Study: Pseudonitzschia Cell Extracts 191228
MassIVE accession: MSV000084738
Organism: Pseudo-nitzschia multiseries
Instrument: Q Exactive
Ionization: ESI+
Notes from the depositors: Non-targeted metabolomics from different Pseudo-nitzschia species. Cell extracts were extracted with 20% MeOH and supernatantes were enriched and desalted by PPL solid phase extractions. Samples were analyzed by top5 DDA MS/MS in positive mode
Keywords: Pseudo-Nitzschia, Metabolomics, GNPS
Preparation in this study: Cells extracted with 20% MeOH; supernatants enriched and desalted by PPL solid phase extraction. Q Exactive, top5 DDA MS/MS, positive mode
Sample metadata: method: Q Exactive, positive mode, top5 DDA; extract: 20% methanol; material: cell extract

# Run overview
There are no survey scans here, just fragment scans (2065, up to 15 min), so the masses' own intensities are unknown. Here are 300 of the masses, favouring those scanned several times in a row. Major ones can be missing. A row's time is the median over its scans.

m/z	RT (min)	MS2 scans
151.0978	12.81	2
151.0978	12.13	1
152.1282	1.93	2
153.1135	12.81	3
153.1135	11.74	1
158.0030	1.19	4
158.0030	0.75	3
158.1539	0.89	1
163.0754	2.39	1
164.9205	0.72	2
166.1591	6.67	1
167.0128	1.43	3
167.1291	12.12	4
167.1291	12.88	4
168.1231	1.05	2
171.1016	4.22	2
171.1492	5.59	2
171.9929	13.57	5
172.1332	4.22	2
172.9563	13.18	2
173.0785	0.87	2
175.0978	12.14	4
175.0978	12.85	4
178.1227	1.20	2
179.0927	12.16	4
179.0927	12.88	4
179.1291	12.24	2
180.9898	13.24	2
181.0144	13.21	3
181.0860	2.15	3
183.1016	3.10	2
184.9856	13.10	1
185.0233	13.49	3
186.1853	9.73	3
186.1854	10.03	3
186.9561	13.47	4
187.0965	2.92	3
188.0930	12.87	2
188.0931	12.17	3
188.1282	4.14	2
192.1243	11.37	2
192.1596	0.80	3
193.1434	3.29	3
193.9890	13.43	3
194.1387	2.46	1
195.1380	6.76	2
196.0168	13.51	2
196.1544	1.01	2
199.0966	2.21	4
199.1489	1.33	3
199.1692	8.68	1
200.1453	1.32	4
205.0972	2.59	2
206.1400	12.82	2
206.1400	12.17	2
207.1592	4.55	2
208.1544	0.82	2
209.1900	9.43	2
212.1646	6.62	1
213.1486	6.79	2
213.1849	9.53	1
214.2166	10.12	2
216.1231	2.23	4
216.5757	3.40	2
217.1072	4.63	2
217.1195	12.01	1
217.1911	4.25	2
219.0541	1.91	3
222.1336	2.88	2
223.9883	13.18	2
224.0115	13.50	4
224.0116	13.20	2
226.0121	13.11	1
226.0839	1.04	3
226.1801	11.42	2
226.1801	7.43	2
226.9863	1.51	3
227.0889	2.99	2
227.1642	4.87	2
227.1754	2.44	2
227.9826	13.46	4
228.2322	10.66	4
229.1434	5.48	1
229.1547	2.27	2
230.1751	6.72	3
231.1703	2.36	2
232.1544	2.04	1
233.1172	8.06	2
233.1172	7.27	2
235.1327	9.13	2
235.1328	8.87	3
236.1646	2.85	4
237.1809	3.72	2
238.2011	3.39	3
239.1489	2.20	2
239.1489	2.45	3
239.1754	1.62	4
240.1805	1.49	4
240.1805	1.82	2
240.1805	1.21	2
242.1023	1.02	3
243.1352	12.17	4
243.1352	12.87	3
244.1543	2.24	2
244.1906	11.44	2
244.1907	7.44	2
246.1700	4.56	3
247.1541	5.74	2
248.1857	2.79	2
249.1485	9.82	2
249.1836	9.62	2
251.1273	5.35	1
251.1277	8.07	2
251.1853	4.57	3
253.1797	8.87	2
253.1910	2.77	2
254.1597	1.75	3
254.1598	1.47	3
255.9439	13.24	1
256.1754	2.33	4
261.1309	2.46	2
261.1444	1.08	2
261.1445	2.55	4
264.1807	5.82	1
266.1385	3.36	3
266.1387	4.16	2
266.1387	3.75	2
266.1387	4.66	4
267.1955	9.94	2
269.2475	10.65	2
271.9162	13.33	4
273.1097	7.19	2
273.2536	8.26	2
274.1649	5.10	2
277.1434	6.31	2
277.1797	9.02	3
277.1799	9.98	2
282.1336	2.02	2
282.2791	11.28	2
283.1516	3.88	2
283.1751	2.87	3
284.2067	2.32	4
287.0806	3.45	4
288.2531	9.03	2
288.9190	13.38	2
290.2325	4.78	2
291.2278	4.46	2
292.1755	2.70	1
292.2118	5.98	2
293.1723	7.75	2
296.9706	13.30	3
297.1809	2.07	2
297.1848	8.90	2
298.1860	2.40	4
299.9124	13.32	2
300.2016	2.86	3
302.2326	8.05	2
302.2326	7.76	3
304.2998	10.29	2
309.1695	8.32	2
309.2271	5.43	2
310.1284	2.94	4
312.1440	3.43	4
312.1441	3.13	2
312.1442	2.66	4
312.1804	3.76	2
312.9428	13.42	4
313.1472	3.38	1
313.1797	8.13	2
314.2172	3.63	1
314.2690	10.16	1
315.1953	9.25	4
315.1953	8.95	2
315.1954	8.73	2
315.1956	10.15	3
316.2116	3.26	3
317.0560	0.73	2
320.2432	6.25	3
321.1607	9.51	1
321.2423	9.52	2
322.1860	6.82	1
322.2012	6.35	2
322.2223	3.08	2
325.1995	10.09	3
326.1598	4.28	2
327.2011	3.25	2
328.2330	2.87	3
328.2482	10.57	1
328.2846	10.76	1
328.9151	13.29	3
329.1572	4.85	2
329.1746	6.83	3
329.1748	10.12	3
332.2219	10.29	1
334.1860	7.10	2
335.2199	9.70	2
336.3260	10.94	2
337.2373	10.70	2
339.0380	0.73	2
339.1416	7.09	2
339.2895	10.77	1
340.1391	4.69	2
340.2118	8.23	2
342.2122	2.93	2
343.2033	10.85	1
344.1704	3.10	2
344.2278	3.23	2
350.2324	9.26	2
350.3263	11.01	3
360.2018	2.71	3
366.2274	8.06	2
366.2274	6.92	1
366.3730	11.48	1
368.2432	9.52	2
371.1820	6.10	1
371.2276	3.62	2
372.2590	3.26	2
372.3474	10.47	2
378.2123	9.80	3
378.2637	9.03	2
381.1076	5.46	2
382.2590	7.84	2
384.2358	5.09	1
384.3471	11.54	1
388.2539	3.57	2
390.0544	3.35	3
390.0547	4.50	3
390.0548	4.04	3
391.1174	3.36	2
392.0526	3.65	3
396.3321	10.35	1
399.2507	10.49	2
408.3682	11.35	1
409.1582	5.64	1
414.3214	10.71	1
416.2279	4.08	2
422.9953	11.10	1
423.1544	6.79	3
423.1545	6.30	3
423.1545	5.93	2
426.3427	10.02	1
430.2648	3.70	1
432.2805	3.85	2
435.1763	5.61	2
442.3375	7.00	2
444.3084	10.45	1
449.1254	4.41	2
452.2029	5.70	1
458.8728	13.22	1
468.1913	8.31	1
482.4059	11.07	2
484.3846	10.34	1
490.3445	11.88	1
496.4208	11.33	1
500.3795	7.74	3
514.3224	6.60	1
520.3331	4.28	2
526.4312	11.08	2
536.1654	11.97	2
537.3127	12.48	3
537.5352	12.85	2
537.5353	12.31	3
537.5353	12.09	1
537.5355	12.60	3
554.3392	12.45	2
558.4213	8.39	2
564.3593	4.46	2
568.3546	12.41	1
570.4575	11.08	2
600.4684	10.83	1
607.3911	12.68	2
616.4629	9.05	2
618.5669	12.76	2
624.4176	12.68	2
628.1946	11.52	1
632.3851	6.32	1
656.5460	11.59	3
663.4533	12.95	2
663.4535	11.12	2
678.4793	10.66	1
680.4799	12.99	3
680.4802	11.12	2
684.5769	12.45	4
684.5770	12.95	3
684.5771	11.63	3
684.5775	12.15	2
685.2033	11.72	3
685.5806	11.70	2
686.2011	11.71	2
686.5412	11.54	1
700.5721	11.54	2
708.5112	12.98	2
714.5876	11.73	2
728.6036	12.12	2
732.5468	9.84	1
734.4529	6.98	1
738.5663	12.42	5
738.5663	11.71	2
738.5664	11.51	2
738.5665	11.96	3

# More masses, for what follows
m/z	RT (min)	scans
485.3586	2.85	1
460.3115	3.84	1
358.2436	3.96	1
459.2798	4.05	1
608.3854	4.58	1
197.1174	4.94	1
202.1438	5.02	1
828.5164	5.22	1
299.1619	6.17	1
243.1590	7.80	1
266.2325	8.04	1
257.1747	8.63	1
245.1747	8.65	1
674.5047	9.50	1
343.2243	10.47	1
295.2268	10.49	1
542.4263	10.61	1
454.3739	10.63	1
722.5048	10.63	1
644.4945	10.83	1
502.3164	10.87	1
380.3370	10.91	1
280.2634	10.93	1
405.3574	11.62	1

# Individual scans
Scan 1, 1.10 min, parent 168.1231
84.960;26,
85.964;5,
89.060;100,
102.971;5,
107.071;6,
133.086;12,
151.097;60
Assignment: Losses from the precursor: NH3 to 151.097, H2O + NH3 to 133.086. Fragments: 151.097 C6H15O4+, 133.086 C6H13O3+, 107.071 C4H11O3+, 89.060 C4H9O2+. [M+NH4]+ of C6H14O4, probably Triethylene glycol, OCCOCCOCCO. Confidence 0.81. Class: Organooxygen compounds.
Ranked candidates for C6H14O4 [M+NH4]+:
Triethylene glycol, OCCOCCOCCO: 0.81
other: 0.19

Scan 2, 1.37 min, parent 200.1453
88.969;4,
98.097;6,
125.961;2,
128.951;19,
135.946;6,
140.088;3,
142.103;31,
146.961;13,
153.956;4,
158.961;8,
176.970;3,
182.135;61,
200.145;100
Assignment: Tentative: Triisopropanolamine borate (C9H18BNO3, [M+H]+), CC1CN2CC(C)OB(O1)OC(C)C2, or a close isomer.

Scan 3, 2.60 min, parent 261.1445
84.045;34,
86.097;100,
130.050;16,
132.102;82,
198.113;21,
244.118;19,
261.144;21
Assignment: [M+H]+ of gamma-Glutamylleucine (C11H20N2O5); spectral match. CC(C)CC(NC(=O)CCC(N)C(=O)O)C(=O)O A positional isomer or stereoisomer could give the same spectrum. Compound class: Organic acids and derivatives > Carboxylic acids and derivatives.

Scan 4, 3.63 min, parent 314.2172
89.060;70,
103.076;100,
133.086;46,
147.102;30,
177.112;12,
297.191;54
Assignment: Losses from the precursor: NH3 to 297.191. [M+NH4]+ of C13H28O7, probably hexaethylene glycol monomethyl ether, COCCOCCOCCOCCOCCOCCO. Confidence 0.80. Class: Organooxygen compounds.
Ranked candidates for C13H28O7 [M+NH4]+:
hexaethylene glycol monomethyl ether, COCCOCCOCCOCCOCCOCCO: 0.80
other: 0.20

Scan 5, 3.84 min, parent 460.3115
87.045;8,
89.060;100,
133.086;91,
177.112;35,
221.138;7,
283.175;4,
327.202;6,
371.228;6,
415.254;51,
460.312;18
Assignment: Losses from the precursor: C2H7N to 415.254. [M+NH4]+ of C20H42O10; best candidate, uncertain: PEG-10EO, CCOCCOCCOCCOCCOCCOCCOCCOCCOCCO. Confidence 0.55. Class: Organooxygen compounds.
Ranked candidates for C20H42O10 [M+NH4]+:
PEG-10EO, CCOCCOCCOCCOCCOCCOCCOCCOCCOCCO: 0.55
other: 0.45

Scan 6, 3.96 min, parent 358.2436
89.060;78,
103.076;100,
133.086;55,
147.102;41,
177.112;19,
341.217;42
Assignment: Losses from the precursor: NH3 to 341.217. [M+NH4]+ of C15H32O8, probably COCCOCCOCCOCCOCCOCCOCCO. Confidence 0.76. Class: Organooxygen compounds.
Ranked candidates for C15H32O8 [M+NH4]+:
COCCOCCOCCOCCOCCOCCOCCO: 0.76
other: 0.24

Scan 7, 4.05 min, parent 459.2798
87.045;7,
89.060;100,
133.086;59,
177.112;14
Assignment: Best structure, with high confidence: decaethylene glycol, OCCOCCOCCOCCOCCOCCOCCOCCOCCOCCO (C20H42O11, [M+H]+). Confidence 0.92. Class: Organooxygen compounds.
Ranked candidates for C20H42O11 [M+H]+:
decaethylene glycol, OCCOCCOCCOCCOCCOCCOCCOCCOCCOCCO: 0.92
other: 0.08

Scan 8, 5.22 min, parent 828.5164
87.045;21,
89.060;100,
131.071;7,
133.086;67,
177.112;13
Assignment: [M+NH4]+ of C36H74O19, probably OCCOCCOCCOCCOCCOCCOCCOCCOCCOCCOCCOCCOCCOCCOCCOCCOCCOCCO. Confidence 0.70. Class: Organooxygen compounds.
Ranked candidates for C36H74O19 [M+NH4]+:
OCCOCCOCCOCCOCCOCCOCCOCCOCCOCCOCCOCCOCCOCCOCCOCCOCCOCCO: 0.70
other: 0.30

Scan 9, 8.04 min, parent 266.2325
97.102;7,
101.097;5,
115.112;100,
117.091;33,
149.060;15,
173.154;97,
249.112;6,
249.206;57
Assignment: Losses from the precursor: NH3 to 249.206. [M+NH4]+ of C13H28O4, probably Tri(propylene glycol) butyl ether, CCCCOCC(C)OCC(C)OCC(C)O. Confidence 0.70. Class: Organooxygen compounds.
Ranked candidates for C13H28O4 [M+NH4]+:
Tri(propylene glycol) butyl ether, CCCCOCC(C)OCC(C)OCC(C)O: 0.70
3-[3-(3-butoxypropoxy)propoxy]propan-1-ol, CCCCOCCCOCCCOCCCO: 0.08
other: 0.22

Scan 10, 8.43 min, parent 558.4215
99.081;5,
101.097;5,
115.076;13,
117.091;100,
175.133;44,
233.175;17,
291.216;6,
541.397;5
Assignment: Fragment formulas: 233.175 C12H25O4+, 175.133 C9H19O3+, 117.091 C6H13O2+. [M+NH4]+ of C27H56O10; best candidate, uncertain: PPG (9), CC(O)COC(C)COC(C)COC(C)COC(C)COC(C)COC(C)COC(C)COC(C)CO. Confidence 0.67. Class: Organooxygen compounds.
Ranked candidates for C27H56O10 [M+NH4]+:
PPG (9), CC(O)COC(C)COC(C)COC(C)COC(C)COC(C)COC(C)COC(C)COC(C)CO: 0.67
other: 0.33

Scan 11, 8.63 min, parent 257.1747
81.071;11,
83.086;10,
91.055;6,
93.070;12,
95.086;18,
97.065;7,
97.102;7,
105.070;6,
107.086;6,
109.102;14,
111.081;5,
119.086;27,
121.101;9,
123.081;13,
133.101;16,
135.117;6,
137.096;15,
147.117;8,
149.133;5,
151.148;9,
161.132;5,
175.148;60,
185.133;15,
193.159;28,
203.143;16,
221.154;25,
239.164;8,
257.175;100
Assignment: Losses from the precursor: H2O to 239.164, 2 H2O to 221.154, 3 H2O to 203.143, CH2O2 + H2O to 193.159. Assigned product ions: 193.159 C13H21O+, 175.148 C13H19+, 119.086 C9H11+. Tentatively the lipid FA 14:2;O2 (C14H24O4, [M+H]+). Confidence 0.66.

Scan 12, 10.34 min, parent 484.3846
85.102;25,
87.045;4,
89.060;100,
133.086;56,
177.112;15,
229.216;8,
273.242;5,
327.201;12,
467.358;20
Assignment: Tentatively CCCCCCCCCCOCCOCCOCCOCCOCCOCCOCCO or a related isomer (C24H50O8, [M+NH4]+). Confidence 0.64. Class: Organooxygen compounds.

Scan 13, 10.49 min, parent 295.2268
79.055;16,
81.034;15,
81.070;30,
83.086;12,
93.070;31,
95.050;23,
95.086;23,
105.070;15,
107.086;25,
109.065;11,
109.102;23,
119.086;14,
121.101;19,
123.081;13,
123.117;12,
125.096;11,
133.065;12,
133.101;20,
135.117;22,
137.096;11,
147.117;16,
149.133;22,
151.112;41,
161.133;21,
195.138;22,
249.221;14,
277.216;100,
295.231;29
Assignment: Losses from the precursor: H2O to 277.216, CH2O2 to 249.221. Fragments: 277.216 C18H29O2+, 151.112 C10H15O+, 93.070 C7H9+, 81.070 C6H9+. Tentatively the lipid FA 18:3;O (C18H30O3, [M+H]+). Confidence 0.54.

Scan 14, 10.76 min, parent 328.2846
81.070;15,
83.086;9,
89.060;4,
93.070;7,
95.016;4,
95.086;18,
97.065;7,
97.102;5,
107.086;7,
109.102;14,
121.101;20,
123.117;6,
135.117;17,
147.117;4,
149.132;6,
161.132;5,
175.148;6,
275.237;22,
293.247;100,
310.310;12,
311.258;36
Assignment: Losses from the precursor: NH3 to 311.258, H2O + NH3 to 293.247. Peaks explained: 293.247 C19H33O2+, 275.237 C19H31O+, 121.101 C9H13+, 95.086 C7H11+. Tentatively the lipid FA 19:2;O (C19H34O3, [M+NH4]+). Confidence 0.51.

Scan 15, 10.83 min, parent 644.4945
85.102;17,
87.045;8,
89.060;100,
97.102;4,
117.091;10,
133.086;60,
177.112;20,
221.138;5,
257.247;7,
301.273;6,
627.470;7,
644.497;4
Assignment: Tentatively CCCCCCCCCCCCOCCOCCOCCOCCOCCOCCOCCOCCOCCOCCO or a related isomer (C32H66O11, [M+NH4]+). Confidence 0.66. Class: Organooxygen compounds.

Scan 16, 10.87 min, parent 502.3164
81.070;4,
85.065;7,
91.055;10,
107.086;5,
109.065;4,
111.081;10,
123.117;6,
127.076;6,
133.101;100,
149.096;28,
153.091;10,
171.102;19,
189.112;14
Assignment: Level 3: C29H40O6 | [M+NH4]+ | CCCc1ccc(C2OC(C(O)CO)C3OC(c4ccc(CCC)cc4)OC(CCC)C3O2)cc1 or isomer. Belongs to Benzenoids / Benzene and substituted derivatives.

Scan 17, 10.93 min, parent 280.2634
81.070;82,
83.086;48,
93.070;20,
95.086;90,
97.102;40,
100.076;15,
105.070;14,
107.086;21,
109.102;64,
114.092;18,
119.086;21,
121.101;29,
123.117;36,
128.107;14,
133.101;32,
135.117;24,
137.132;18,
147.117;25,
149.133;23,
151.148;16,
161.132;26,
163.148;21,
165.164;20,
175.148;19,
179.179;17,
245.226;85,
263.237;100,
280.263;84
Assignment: Losses from the precursor: NH3 to 263.237, H2O + NH3 to 245.226. Tentatively the lipid FA 18:2 amide (C18H33NO, [M+H]+). Confidence 0.65.

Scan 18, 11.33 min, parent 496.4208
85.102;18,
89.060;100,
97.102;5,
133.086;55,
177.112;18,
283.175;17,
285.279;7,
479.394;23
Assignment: Tentatively 3,6,9,12,15,18-Hexaoxadotriacontan-1-ol, CCCCCCCCCCCCCCOCCOCCOCCOCCOCCOCCO or a related isomer (C26H54O7, [M+NH4]+). Confidence 0.59. Class: Organooxygen compounds.

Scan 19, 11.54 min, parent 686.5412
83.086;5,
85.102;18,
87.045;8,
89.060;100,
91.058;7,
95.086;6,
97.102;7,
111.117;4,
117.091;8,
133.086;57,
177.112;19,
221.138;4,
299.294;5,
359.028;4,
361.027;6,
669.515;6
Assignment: Tentatively CCCCCCCCCCCCCCCOCCOCCOCCOCCOCCOCCOCCOCCOCCOCCO or a related isomer (C35H72O11, [M+NH4]+). Confidence 0.61. Class: Organooxygen compounds.

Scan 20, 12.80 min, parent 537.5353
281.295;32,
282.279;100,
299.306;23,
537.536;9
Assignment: Likely N-[2-(hexadecanoylamino)ethyl]hexadecanamide, CCCCCCCCCCCCCCCC(=O)NCCNC(=O)CCCCCCCCCCCCCCC or a close isomer (C34H68N2O2, [M+H]+). Confidence 0.73. Class: Fatty Acyls.

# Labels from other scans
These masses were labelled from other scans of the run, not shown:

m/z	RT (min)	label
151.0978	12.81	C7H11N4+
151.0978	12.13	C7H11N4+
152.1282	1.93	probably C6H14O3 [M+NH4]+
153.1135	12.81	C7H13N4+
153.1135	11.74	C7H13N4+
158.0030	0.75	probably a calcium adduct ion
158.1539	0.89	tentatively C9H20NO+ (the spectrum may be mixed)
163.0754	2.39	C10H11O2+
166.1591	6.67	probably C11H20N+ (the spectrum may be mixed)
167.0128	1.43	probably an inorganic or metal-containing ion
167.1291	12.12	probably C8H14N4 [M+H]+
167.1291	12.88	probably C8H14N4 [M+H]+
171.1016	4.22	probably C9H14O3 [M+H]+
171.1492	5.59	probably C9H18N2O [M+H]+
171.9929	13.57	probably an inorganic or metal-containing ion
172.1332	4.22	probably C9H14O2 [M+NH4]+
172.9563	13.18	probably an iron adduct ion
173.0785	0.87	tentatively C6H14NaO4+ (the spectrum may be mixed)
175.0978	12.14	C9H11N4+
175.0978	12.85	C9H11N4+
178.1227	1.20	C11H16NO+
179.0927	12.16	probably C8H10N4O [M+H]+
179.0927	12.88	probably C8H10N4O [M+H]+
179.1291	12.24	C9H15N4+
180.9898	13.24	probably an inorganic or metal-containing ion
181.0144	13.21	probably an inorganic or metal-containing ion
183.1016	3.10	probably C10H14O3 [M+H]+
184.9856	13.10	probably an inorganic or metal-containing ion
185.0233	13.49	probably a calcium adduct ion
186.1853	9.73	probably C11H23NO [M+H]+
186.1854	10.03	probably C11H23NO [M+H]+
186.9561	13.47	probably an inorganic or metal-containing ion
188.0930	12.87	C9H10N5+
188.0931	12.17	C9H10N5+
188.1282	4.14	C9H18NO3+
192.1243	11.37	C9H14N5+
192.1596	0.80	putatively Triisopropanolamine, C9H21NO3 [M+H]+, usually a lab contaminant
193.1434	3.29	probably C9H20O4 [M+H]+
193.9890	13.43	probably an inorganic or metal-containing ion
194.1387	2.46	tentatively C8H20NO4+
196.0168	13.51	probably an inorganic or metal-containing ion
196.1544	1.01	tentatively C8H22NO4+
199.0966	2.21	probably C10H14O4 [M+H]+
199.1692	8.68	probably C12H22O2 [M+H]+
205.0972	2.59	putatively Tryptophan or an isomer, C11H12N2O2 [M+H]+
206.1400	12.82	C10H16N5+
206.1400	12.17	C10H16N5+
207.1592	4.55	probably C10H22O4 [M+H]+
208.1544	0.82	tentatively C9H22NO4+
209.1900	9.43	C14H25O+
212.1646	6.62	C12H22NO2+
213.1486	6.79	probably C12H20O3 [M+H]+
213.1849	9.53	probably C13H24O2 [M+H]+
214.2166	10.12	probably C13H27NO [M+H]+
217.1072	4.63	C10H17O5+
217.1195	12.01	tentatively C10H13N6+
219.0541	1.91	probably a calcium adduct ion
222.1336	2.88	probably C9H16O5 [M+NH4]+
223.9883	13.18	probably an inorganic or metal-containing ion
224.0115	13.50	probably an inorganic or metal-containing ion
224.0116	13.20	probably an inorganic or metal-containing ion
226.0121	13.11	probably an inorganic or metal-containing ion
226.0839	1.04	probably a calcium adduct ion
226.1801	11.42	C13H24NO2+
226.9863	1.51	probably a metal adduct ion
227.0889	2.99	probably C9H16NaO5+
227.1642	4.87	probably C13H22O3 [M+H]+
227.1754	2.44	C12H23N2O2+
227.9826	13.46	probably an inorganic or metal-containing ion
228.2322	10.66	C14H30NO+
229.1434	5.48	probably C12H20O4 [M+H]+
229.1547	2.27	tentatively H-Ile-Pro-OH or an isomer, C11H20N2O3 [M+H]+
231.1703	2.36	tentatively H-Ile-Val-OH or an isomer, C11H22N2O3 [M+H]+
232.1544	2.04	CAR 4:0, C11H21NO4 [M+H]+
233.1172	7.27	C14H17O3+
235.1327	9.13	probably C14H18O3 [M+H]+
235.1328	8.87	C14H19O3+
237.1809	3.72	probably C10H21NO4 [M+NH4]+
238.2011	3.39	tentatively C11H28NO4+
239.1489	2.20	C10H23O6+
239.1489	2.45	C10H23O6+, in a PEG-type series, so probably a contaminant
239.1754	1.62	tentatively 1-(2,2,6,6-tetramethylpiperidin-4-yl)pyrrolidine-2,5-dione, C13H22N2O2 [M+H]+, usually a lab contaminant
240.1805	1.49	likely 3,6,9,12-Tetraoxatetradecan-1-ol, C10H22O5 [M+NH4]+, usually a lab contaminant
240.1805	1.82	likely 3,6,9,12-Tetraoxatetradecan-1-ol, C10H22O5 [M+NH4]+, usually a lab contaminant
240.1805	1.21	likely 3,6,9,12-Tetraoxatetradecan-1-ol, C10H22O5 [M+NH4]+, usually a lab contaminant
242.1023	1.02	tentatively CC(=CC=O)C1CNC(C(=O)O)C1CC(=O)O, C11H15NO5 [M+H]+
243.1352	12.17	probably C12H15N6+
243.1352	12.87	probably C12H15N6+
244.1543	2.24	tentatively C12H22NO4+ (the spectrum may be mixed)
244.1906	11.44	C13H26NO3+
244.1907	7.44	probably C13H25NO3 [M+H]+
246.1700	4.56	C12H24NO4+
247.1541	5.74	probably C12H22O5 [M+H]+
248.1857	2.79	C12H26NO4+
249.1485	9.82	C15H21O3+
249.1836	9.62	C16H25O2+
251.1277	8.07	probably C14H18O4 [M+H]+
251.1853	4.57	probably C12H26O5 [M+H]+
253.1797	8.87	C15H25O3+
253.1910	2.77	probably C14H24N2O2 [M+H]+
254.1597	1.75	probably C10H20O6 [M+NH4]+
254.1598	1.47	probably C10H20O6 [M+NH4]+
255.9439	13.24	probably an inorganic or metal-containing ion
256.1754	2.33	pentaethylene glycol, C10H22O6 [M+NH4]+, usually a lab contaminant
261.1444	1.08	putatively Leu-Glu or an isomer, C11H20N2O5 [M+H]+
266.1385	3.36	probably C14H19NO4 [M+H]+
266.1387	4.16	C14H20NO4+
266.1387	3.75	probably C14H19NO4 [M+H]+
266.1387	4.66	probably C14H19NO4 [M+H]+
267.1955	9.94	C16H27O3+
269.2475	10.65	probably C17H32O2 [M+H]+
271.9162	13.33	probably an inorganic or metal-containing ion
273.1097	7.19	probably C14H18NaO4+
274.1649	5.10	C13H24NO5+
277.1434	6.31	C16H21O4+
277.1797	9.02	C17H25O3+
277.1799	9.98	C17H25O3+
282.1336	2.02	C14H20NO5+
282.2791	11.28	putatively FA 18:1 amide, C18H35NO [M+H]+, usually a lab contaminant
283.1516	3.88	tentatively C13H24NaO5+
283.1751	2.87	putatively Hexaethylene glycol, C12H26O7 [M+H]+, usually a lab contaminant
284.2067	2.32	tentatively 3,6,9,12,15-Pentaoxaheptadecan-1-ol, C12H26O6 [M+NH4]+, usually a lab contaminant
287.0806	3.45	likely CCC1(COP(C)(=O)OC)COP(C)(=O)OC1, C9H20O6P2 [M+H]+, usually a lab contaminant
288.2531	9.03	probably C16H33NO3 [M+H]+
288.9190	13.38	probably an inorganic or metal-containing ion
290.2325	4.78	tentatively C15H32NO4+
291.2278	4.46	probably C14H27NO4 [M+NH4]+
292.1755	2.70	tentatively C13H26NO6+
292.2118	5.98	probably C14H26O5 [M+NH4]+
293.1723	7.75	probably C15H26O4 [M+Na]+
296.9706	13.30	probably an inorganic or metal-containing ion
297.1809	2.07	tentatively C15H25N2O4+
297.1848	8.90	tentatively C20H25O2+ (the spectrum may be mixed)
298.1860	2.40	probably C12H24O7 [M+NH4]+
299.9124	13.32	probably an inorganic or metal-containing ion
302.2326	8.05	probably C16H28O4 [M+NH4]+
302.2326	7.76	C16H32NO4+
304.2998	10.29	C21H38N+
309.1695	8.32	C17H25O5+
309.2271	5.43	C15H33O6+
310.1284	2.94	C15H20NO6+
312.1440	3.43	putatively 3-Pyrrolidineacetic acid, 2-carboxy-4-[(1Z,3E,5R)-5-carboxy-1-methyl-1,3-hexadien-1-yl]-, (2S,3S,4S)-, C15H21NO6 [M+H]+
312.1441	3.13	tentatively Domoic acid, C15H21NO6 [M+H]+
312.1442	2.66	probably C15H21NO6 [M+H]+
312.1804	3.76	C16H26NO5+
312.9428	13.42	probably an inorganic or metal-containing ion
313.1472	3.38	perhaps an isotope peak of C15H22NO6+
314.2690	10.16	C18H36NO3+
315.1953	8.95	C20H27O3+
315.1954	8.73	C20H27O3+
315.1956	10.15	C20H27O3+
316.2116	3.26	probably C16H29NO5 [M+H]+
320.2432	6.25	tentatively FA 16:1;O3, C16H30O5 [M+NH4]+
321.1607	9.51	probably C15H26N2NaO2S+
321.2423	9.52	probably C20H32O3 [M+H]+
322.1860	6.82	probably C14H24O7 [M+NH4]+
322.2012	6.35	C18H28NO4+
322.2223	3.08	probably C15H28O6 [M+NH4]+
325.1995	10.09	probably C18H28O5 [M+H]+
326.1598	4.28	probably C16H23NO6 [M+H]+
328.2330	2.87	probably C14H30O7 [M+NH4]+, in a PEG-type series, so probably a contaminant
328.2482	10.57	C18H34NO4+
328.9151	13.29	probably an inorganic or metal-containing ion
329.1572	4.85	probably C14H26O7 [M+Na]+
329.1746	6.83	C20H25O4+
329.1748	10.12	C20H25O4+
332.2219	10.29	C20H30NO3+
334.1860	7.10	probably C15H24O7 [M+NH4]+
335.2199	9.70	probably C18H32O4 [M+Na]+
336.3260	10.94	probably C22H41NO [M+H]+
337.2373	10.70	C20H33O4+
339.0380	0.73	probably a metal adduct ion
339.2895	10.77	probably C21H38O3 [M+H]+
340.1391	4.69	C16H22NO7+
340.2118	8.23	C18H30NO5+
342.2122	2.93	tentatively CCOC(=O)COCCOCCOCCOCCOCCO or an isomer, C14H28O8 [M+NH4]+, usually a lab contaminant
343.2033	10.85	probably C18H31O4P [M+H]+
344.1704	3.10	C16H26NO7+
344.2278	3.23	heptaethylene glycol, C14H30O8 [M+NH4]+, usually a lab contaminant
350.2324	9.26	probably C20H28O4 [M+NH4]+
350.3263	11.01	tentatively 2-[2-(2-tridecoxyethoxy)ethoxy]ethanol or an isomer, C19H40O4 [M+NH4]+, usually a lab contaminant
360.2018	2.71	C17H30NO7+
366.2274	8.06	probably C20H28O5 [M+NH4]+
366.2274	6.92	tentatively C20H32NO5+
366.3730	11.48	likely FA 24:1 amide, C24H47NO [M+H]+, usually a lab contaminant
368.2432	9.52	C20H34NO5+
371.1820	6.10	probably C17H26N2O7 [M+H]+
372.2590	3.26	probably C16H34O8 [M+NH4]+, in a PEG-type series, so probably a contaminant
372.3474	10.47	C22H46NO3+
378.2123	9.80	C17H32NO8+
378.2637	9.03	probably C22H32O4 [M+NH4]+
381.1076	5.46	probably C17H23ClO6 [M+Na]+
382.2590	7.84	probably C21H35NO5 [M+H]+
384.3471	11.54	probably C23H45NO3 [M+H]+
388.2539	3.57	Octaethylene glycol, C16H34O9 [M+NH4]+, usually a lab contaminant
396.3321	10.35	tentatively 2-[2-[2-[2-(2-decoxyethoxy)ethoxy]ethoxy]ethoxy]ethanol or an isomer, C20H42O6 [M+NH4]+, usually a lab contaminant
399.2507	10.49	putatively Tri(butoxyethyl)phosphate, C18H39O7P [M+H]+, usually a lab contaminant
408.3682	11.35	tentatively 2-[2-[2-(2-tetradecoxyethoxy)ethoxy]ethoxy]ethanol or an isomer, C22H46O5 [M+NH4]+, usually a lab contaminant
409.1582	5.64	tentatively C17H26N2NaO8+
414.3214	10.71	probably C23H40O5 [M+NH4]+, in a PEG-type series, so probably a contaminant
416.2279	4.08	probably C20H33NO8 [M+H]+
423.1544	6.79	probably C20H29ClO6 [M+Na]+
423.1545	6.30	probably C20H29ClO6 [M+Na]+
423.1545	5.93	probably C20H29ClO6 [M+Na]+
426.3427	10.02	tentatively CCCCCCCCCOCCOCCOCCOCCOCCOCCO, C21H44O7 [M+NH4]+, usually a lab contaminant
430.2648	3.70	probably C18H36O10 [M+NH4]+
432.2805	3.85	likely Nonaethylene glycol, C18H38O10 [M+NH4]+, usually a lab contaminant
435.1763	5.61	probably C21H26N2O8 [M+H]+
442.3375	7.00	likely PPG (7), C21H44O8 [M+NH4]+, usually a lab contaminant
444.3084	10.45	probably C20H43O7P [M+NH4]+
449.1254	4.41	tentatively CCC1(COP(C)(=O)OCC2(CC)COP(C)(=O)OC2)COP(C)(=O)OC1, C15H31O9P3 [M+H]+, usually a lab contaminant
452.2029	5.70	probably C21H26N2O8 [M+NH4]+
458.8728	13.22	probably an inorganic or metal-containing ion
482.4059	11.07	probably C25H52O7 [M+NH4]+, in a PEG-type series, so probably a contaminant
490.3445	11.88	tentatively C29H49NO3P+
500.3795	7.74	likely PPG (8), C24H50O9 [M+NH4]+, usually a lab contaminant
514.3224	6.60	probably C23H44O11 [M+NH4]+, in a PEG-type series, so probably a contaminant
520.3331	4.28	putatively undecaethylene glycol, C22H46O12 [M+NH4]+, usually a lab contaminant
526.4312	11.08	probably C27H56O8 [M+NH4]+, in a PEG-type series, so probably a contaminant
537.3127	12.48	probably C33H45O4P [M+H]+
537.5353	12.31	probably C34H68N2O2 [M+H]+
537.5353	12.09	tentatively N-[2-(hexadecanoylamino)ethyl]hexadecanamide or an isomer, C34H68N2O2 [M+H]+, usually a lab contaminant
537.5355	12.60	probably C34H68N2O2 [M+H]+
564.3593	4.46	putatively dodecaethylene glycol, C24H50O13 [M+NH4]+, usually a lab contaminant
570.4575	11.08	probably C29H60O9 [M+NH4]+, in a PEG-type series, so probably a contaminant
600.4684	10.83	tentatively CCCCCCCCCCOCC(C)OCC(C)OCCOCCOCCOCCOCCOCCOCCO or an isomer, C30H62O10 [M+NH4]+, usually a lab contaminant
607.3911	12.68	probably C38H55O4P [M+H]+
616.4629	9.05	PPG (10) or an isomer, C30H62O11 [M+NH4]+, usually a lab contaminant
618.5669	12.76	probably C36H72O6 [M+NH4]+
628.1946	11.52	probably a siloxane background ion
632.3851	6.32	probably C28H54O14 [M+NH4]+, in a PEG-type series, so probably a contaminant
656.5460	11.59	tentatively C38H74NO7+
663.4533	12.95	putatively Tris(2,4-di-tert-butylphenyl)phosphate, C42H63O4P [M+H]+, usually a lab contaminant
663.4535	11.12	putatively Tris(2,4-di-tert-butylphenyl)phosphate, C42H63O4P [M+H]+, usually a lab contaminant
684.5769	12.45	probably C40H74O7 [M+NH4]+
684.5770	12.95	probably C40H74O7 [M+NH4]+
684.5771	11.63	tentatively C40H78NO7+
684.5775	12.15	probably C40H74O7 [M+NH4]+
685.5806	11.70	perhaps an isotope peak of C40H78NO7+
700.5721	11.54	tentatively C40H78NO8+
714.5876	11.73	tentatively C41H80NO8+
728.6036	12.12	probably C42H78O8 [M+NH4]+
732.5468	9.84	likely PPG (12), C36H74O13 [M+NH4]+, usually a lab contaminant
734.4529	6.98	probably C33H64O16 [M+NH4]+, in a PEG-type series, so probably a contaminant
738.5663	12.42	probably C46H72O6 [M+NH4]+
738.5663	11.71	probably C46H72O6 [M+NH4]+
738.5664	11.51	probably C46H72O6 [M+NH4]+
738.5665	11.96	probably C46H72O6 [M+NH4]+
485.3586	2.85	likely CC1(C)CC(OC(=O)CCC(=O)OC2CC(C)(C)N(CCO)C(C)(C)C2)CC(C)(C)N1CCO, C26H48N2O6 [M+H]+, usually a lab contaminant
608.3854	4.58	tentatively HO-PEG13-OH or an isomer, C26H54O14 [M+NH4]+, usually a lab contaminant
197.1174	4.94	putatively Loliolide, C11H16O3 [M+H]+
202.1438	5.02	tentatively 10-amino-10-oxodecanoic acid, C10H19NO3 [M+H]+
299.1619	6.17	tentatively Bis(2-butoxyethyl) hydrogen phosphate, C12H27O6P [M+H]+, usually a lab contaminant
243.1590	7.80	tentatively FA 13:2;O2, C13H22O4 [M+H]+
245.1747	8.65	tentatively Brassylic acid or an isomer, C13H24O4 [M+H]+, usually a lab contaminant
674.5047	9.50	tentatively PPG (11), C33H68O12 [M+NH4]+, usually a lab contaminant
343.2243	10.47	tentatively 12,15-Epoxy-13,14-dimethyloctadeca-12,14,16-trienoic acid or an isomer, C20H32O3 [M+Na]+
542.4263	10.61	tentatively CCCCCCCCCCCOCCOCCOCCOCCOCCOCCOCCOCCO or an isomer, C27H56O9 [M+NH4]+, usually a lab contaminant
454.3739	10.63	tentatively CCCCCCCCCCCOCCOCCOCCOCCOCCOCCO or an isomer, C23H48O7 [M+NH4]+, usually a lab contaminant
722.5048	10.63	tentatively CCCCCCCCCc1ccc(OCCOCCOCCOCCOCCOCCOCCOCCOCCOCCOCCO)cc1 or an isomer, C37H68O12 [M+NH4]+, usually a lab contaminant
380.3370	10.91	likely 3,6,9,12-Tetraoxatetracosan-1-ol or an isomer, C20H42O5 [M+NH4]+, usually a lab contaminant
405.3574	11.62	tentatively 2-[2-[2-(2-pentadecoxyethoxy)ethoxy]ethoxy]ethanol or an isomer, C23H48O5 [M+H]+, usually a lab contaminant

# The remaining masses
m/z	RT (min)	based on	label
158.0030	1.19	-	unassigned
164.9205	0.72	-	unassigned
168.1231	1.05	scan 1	likely Triethylene glycol, C6H14O4 [M+NH4]+, usually a lab contaminant
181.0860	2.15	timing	probably [M+H-H2O]+ of the molecule that gives 199.0966 (C10H14O4)
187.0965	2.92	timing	probably [M+H-H2O]+ of the molecule that gives 222.1336 (C9H16O5)
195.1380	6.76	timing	probably [M+H-H2O]+ of the molecule that gives 213.1486 (C12H20O3)
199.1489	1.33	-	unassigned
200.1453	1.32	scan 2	tentatively Triisopropanolamine borate or an isomer, C9H18BNO3 [M+H]+, usually a lab contaminant
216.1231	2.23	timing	probably [M+NH4]+ of the molecule that gives 199.0966 (C10H14O4)
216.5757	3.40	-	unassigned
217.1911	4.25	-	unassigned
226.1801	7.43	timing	probably [M+H-H2O]+ of the molecule that gives 244.1907 (C13H25NO3)
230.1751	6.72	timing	probably [M+NH4]+ of the molecule that gives 213.1486 (C12H20O3)
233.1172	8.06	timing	probably [M+H-H2O]+ of the molecule that gives 251.1277 (C14H18O4)
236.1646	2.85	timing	probably [M+H-NH3]+ of the molecule that gives 253.1910 (C14H24N2O2)
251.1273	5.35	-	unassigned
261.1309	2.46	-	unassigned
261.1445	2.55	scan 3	putatively gamma-Glutamylleucine or an isomer, C11H20N2O5 [M+H]+
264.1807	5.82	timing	probably [M+NH4]+ of the molecule that gives 247.1541 (C12H22O5)
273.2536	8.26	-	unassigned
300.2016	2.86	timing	probably [M+NH4]+ of the molecule that gives 283.1751 (putatively Hexaethylene glycol), usually a lab contaminant
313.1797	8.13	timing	probably [M+H-2H2O]+ of the molecule that gives 366.2274 (C20H28O5)
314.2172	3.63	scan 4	likely hexaethylene glycol monomethyl ether, C13H28O7 [M+NH4]+, usually a lab contaminant
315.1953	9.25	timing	probably [M+H-H2O]+ of the molecule that gives 350.2324 (C20H28O4)
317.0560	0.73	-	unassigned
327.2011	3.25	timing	probably [M+H]+ of the molecule that gives 344.2278 (heptaethylene glycol), usually a lab contaminant
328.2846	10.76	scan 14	tentatively FA 19:2;O, C19H34O3 [M+NH4]+
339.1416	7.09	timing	probably [M+Na]+ of the molecule that gives 334.1860 (C15H24O7)
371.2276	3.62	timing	probably [M+H]+ of the molecule that gives 388.2539 (Octaethylene glycol), usually a lab contaminant
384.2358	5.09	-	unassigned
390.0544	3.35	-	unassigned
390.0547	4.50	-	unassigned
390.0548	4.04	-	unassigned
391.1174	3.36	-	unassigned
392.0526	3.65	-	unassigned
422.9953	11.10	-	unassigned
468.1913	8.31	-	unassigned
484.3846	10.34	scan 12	tentatively CCCCCCCCCCOCCOCCOCCOCCOCCOCCOCCO or an isomer, C24H50O8 [M+NH4]+, usually a lab contaminant
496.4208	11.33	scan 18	tentatively 3,6,9,12,15,18-Hexaoxadotriacontan-1-ol or an isomer, C26H54O7 [M+NH4]+, usually a lab contaminant
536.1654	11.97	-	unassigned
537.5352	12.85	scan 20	likely N-[2-(hexadecanoylamino)ethyl]hexadecanamide or an isomer, C34H68N2O2 [M+H]+, usually a lab contaminant
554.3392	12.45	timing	probably [M+NH4]+ of the molecule that gives 537.3127 (C33H45O4P)
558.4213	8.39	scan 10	tentatively PPG (9), C27H56O10 [M+NH4]+, usually a lab contaminant
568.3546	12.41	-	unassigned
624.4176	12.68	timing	probably [M+NH4]+ of the molecule that gives 607.3911 (C38H55O4P)
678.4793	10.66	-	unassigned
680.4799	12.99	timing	probably [M+NH4]+ of the molecule that gives 663.4533 (putatively Tris(2,4-di-tert-butylphenyl)phosphate), usually a lab contaminant
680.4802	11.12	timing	probably [M+NH4]+ of the molecule that gives 663.4535 (putatively Tris(2,4-di-tert-butylphenyl)phosphate), usually a lab contaminant
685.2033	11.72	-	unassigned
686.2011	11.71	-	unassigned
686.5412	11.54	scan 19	tentatively CCCCCCCCCCCCCCCOCCOCCOCCOCCOCCOCCOCCOCCOCCOCCO or an isomer, C35H72O11 [M+NH4]+, usually a lab contaminant
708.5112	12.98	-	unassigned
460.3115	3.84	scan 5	tentatively PEG-10EO, C20H42O10 [M+NH4]+, usually a lab contaminant
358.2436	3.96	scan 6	likely COCCOCCOCCOCCOCCOCCOCCO, C15H32O8 [M+NH4]+, usually a lab contaminant
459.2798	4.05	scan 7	decaethylene glycol, C20H42O11 [M+H]+, usually a lab contaminant
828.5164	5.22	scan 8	likely OCCOCCOCCOCCOCCOCCOCCOCCOCCOCCOCCOCCOCCOCCOCCOCCOCCOCCO, C36H74O19 [M+NH4]+, usually a lab contaminant
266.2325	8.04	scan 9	likely Tri(propylene glycol) butyl ether, C13H28O4 [M+NH4]+, usually a lab contaminant
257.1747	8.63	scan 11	tentatively FA 14:2;O2, C14H24O4 [M+H]+
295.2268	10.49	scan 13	tentatively FA 18:3;O, C18H30O3 [M+H]+
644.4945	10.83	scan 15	tentatively CCCCCCCCCCCCOCCOCCOCCOCCOCCOCCOCCOCCOCCOCCO or an isomer, C32H66O11 [M+NH4]+, usually a lab contaminant
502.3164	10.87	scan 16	tentatively CCCc1ccc(C2OC(C(O)CO)C3OC(c4ccc(CCC)cc4)OC(CCC)C3O2)cc1 or an isomer, C29H40O6 [M+NH4]+
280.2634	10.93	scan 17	tentatively FA 18:2 amide, C18H33NO [M+H]+

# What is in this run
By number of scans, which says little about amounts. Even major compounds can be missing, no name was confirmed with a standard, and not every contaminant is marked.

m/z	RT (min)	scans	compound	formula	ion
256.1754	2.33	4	pentaethylene glycol, usually a lab contaminant	C10H22O6	[M+NH4]+
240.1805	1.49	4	likely 3,6,9,12-Tetraoxatetradecan-1-ol, usually a lab contaminant	C10H22O5	[M+NH4]+
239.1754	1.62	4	tentatively 1-(2,2,6,6-tetramethylpiperidin-4-yl)pyrrolidine-2,5-dione, usually a lab contaminant	C13H22N2O2	[M+H]+
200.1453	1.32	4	tentatively Triisopropanolamine borate or an isomer, usually a lab contaminant	C9H18BNO3	[M+H]+
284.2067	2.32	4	tentatively 3,6,9,12,15-Pentaoxaheptadecan-1-ol, usually a lab contaminant	C12H26O6	[M+NH4]+
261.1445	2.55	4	putatively gamma-Glutamylleucine or an isomer	C11H20N2O5	[M+H]+
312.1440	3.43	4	putatively 3-Pyrrolidineacetic acid, 2-carboxy-4-[(1Z,3E,5R)-5-carboxy-1-methyl-1,3-hexadien-1-yl]-, (2S,3S,4S)-	C15H21NO6	[M+H]+
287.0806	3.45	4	likely CCC1(COP(C)(=O)OC)COP(C)(=O)OC1, usually a lab contaminant	C9H20O6P2	[M+H]+
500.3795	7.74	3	likely PPG (8), usually a lab contaminant	C24H50O9	[M+NH4]+
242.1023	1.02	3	tentatively CC(=CC=O)C1CNC(C(=O)O)C1CC(=O)O	C11H15NO5	[M+H]+
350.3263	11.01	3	tentatively 2-[2-(2-tridecoxyethoxy)ethoxy]ethanol or an isomer, usually a lab contaminant	C19H40O4	[M+NH4]+
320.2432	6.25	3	tentatively FA 16:1;O3	C16H30O5	[M+NH4]+
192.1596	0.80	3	putatively Triisopropanolamine, usually a lab contaminant	C9H21NO3	[M+H]+
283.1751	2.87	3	putatively Hexaethylene glycol, usually a lab contaminant	C12H26O7	[M+H]+
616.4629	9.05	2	PPG (10) or an isomer, usually a lab contaminant	C30H62O11	[M+NH4]+
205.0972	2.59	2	putatively Tryptophan or an isomer	C11H12N2O2	[M+H]+
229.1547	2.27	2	tentatively H-Ile-Pro-OH or an isomer	C11H20N2O3	[M+H]+
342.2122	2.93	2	tentatively CCOC(=O)COCCOCCOCCOCCOCCO or an isomer, usually a lab contaminant	C14H28O8	[M+NH4]+
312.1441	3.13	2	tentatively Domoic acid	C15H21NO6	[M+H]+
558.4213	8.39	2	tentatively PPG (9), usually a lab contaminant	C27H56O10	[M+NH4]+
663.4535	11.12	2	putatively Tris(2,4-di-tert-butylphenyl)phosphate, usually a lab contaminant	C42H63O4P	[M+H]+
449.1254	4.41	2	tentatively CCC1(COP(C)(=O)OCC2(CC)COP(C)(=O)OC2)COP(C)(=O)OC1, usually a lab contaminant	C15H31O9P3	[M+H]+
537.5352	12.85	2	likely N-[2-(hexadecanoylamino)ethyl]hexadecanamide or an isomer, usually a lab contaminant	C34H68N2O2	[M+H]+
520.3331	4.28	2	putatively undecaethylene glycol, usually a lab contaminant	C22H46O12	[M+NH4]+
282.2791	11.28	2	putatively FA 18:1 amide, usually a lab contaminant	C18H35NO	[M+H]+
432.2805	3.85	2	likely Nonaethylene glycol, usually a lab contaminant	C18H38O10	[M+NH4]+
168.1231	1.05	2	likely Triethylene glycol, usually a lab contaminant	C6H14O4	[M+NH4]+
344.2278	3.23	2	heptaethylene glycol, usually a lab contaminant	C14H30O8	[M+NH4]+
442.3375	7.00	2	likely PPG (7), usually a lab contaminant	C21H44O8	[M+NH4]+
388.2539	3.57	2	Octaethylene glycol, usually a lab contaminant	C16H34O9	[M+NH4]+
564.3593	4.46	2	putatively dodecaethylene glycol, usually a lab contaminant	C24H50O13	[M+NH4]+
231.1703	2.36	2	tentatively H-Ile-Val-OH or an isomer	C11H22N2O3	[M+H]+
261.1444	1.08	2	putatively Leu-Glu or an isomer	C11H20N2O5	[M+H]+
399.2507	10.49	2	putatively Tri(butoxyethyl)phosphate, usually a lab contaminant	C18H39O7P	[M+H]+
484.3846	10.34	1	tentatively CCCCCCCCCCOCCOCCOCCOCCOCCOCCOCCO or an isomer, usually a lab contaminant	C24H50O8	[M+NH4]+
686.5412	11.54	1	tentatively CCCCCCCCCCCCCCCOCCOCCOCCOCCOCCOCCOCCOCCOCCOCCO or an isomer, usually a lab contaminant	C35H72O11	[M+NH4]+
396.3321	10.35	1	tentatively 2-[2-[2-[2-(2-decoxyethoxy)ethoxy]ethoxy]ethoxy]ethanol or an isomer, usually a lab contaminant	C20H42O6	[M+NH4]+
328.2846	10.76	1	tentatively FA 19:2;O	C19H34O3	[M+NH4]+
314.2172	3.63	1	likely hexaethylene glycol monomethyl ether, usually a lab contaminant	C13H28O7	[M+NH4]+
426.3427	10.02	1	tentatively CCCCCCCCCOCCOCCOCCOCCOCCOCCO, usually a lab contaminant	C21H44O7	[M+NH4]+
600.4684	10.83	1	tentatively CCCCCCCCCCOCC(C)OCC(C)OCCOCCOCCOCCOCCOCCOCCO or an isomer, usually a lab contaminant	C30H62O10	[M+NH4]+
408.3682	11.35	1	tentatively 2-[2-[2-(2-tetradecoxyethoxy)ethoxy]ethoxy]ethanol or an isomer, usually a lab contaminant	C22H46O5	[M+NH4]+
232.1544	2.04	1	CAR 4:0	C11H21NO4	[M+H]+
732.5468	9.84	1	likely PPG (12), usually a lab contaminant	C36H74O13	[M+NH4]+
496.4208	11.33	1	tentatively 3,6,9,12,15,18-Hexaoxadotriacontan-1-ol or an isomer, usually a lab contaminant	C26H54O7	[M+NH4]+
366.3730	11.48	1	likely FA 24:1 amide, usually a lab contaminant	C24H47NO	[M+H]+
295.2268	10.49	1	tentatively FA 18:3;O	C18H30O3	[M+H]+
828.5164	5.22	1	likely OCCOCCOCCOCCOCCOCCOCCOCCOCCOCCOCCOCCOCCOCCOCCOCCOCCOCCO, usually a lab contaminant	C36H74O19	[M+NH4]+
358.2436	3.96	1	likely COCCOCCOCCOCCOCCOCCOCCO, usually a lab contaminant	C15H32O8	[M+NH4]+
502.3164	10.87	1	tentatively CCCc1ccc(C2OC(C(O)CO)C3OC(c4ccc(CCC)cc4)OC(CCC)C3O2)cc1 or an isomer	C29H40O6	[M+NH4]+
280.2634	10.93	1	tentatively FA 18:2 amide	C18H33NO	[M+H]+
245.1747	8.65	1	tentatively Brassylic acid or an isomer, usually a lab contaminant	C13H24O4	[M+H]+
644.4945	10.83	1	tentatively CCCCCCCCCCCCOCCOCCOCCOCCOCCOCCOCCOCCOCCOCCO or an isomer, usually a lab contaminant	C32H66O11	[M+NH4]+
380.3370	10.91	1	likely 3,6,9,12-Tetraoxatetracosan-1-ol or an isomer, usually a lab contaminant	C20H42O5	[M+NH4]+
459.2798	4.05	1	decaethylene glycol, usually a lab contaminant	C20H42O11	[M+H]+
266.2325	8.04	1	likely Tri(propylene glycol) butyl ether, usually a lab contaminant	C13H28O4	[M+NH4]+
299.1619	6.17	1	tentatively Bis(2-butoxyethyl) hydrogen phosphate, usually a lab contaminant	C12H27O6P	[M+H]+
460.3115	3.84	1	tentatively PEG-10EO, usually a lab contaminant	C20H42O10	[M+NH4]+
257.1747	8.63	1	tentatively FA 14:2;O2	C14H24O4	[M+H]+
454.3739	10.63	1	tentatively CCCCCCCCCCCOCCOCCOCCOCCOCCOCCO or an isomer, usually a lab contaminant	C23H48O7	[M+NH4]+
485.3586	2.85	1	likely CC1(C)CC(OC(=O)CCC(=O)OC2CC(C)(C)N(CCO)C(C)(C)C2)CC(C)(C)N1CCO, usually a lab contaminant	C26H48N2O6	[M+H]+
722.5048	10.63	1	tentatively CCCCCCCCCc1ccc(OCCOCCOCCOCCOCCOCCOCCOCCOCCOCCOCCO)cc1 or an isomer, usually a lab contaminant	C37H68O12	[M+NH4]+
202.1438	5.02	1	tentatively 10-amino-10-oxodecanoic acid	C10H19NO3	[M+H]+
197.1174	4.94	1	putatively Loliolide	C11H16O3	[M+H]+
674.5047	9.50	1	tentatively PPG (11), usually a lab contaminant	C33H68O12	[M+NH4]+
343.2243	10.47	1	tentatively 12,15-Epoxy-13,14-dimethyloctadeca-12,14,16-trienoic acid or an isomer	C20H32O3	[M+Na]+
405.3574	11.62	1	tentatively 2-[2-[2-(2-pentadecoxyethoxy)ethoxy]ethoxy]ethanol or an isomer, usually a lab contaminant	C23H48O5	[M+H]+
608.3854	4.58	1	tentatively HO-PEG13-OH or an isomer, usually a lab contaminant	C26H54O14	[M+NH4]+
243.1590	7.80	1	tentatively FA 13:2;O2	C13H22O4	[M+H]+
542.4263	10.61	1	tentatively CCCCCCCCCCCOCCOCCOCCOCCOCCOCCOCCOCCO or an isomer, usually a lab contaminant	C27H56O9	[M+NH4]+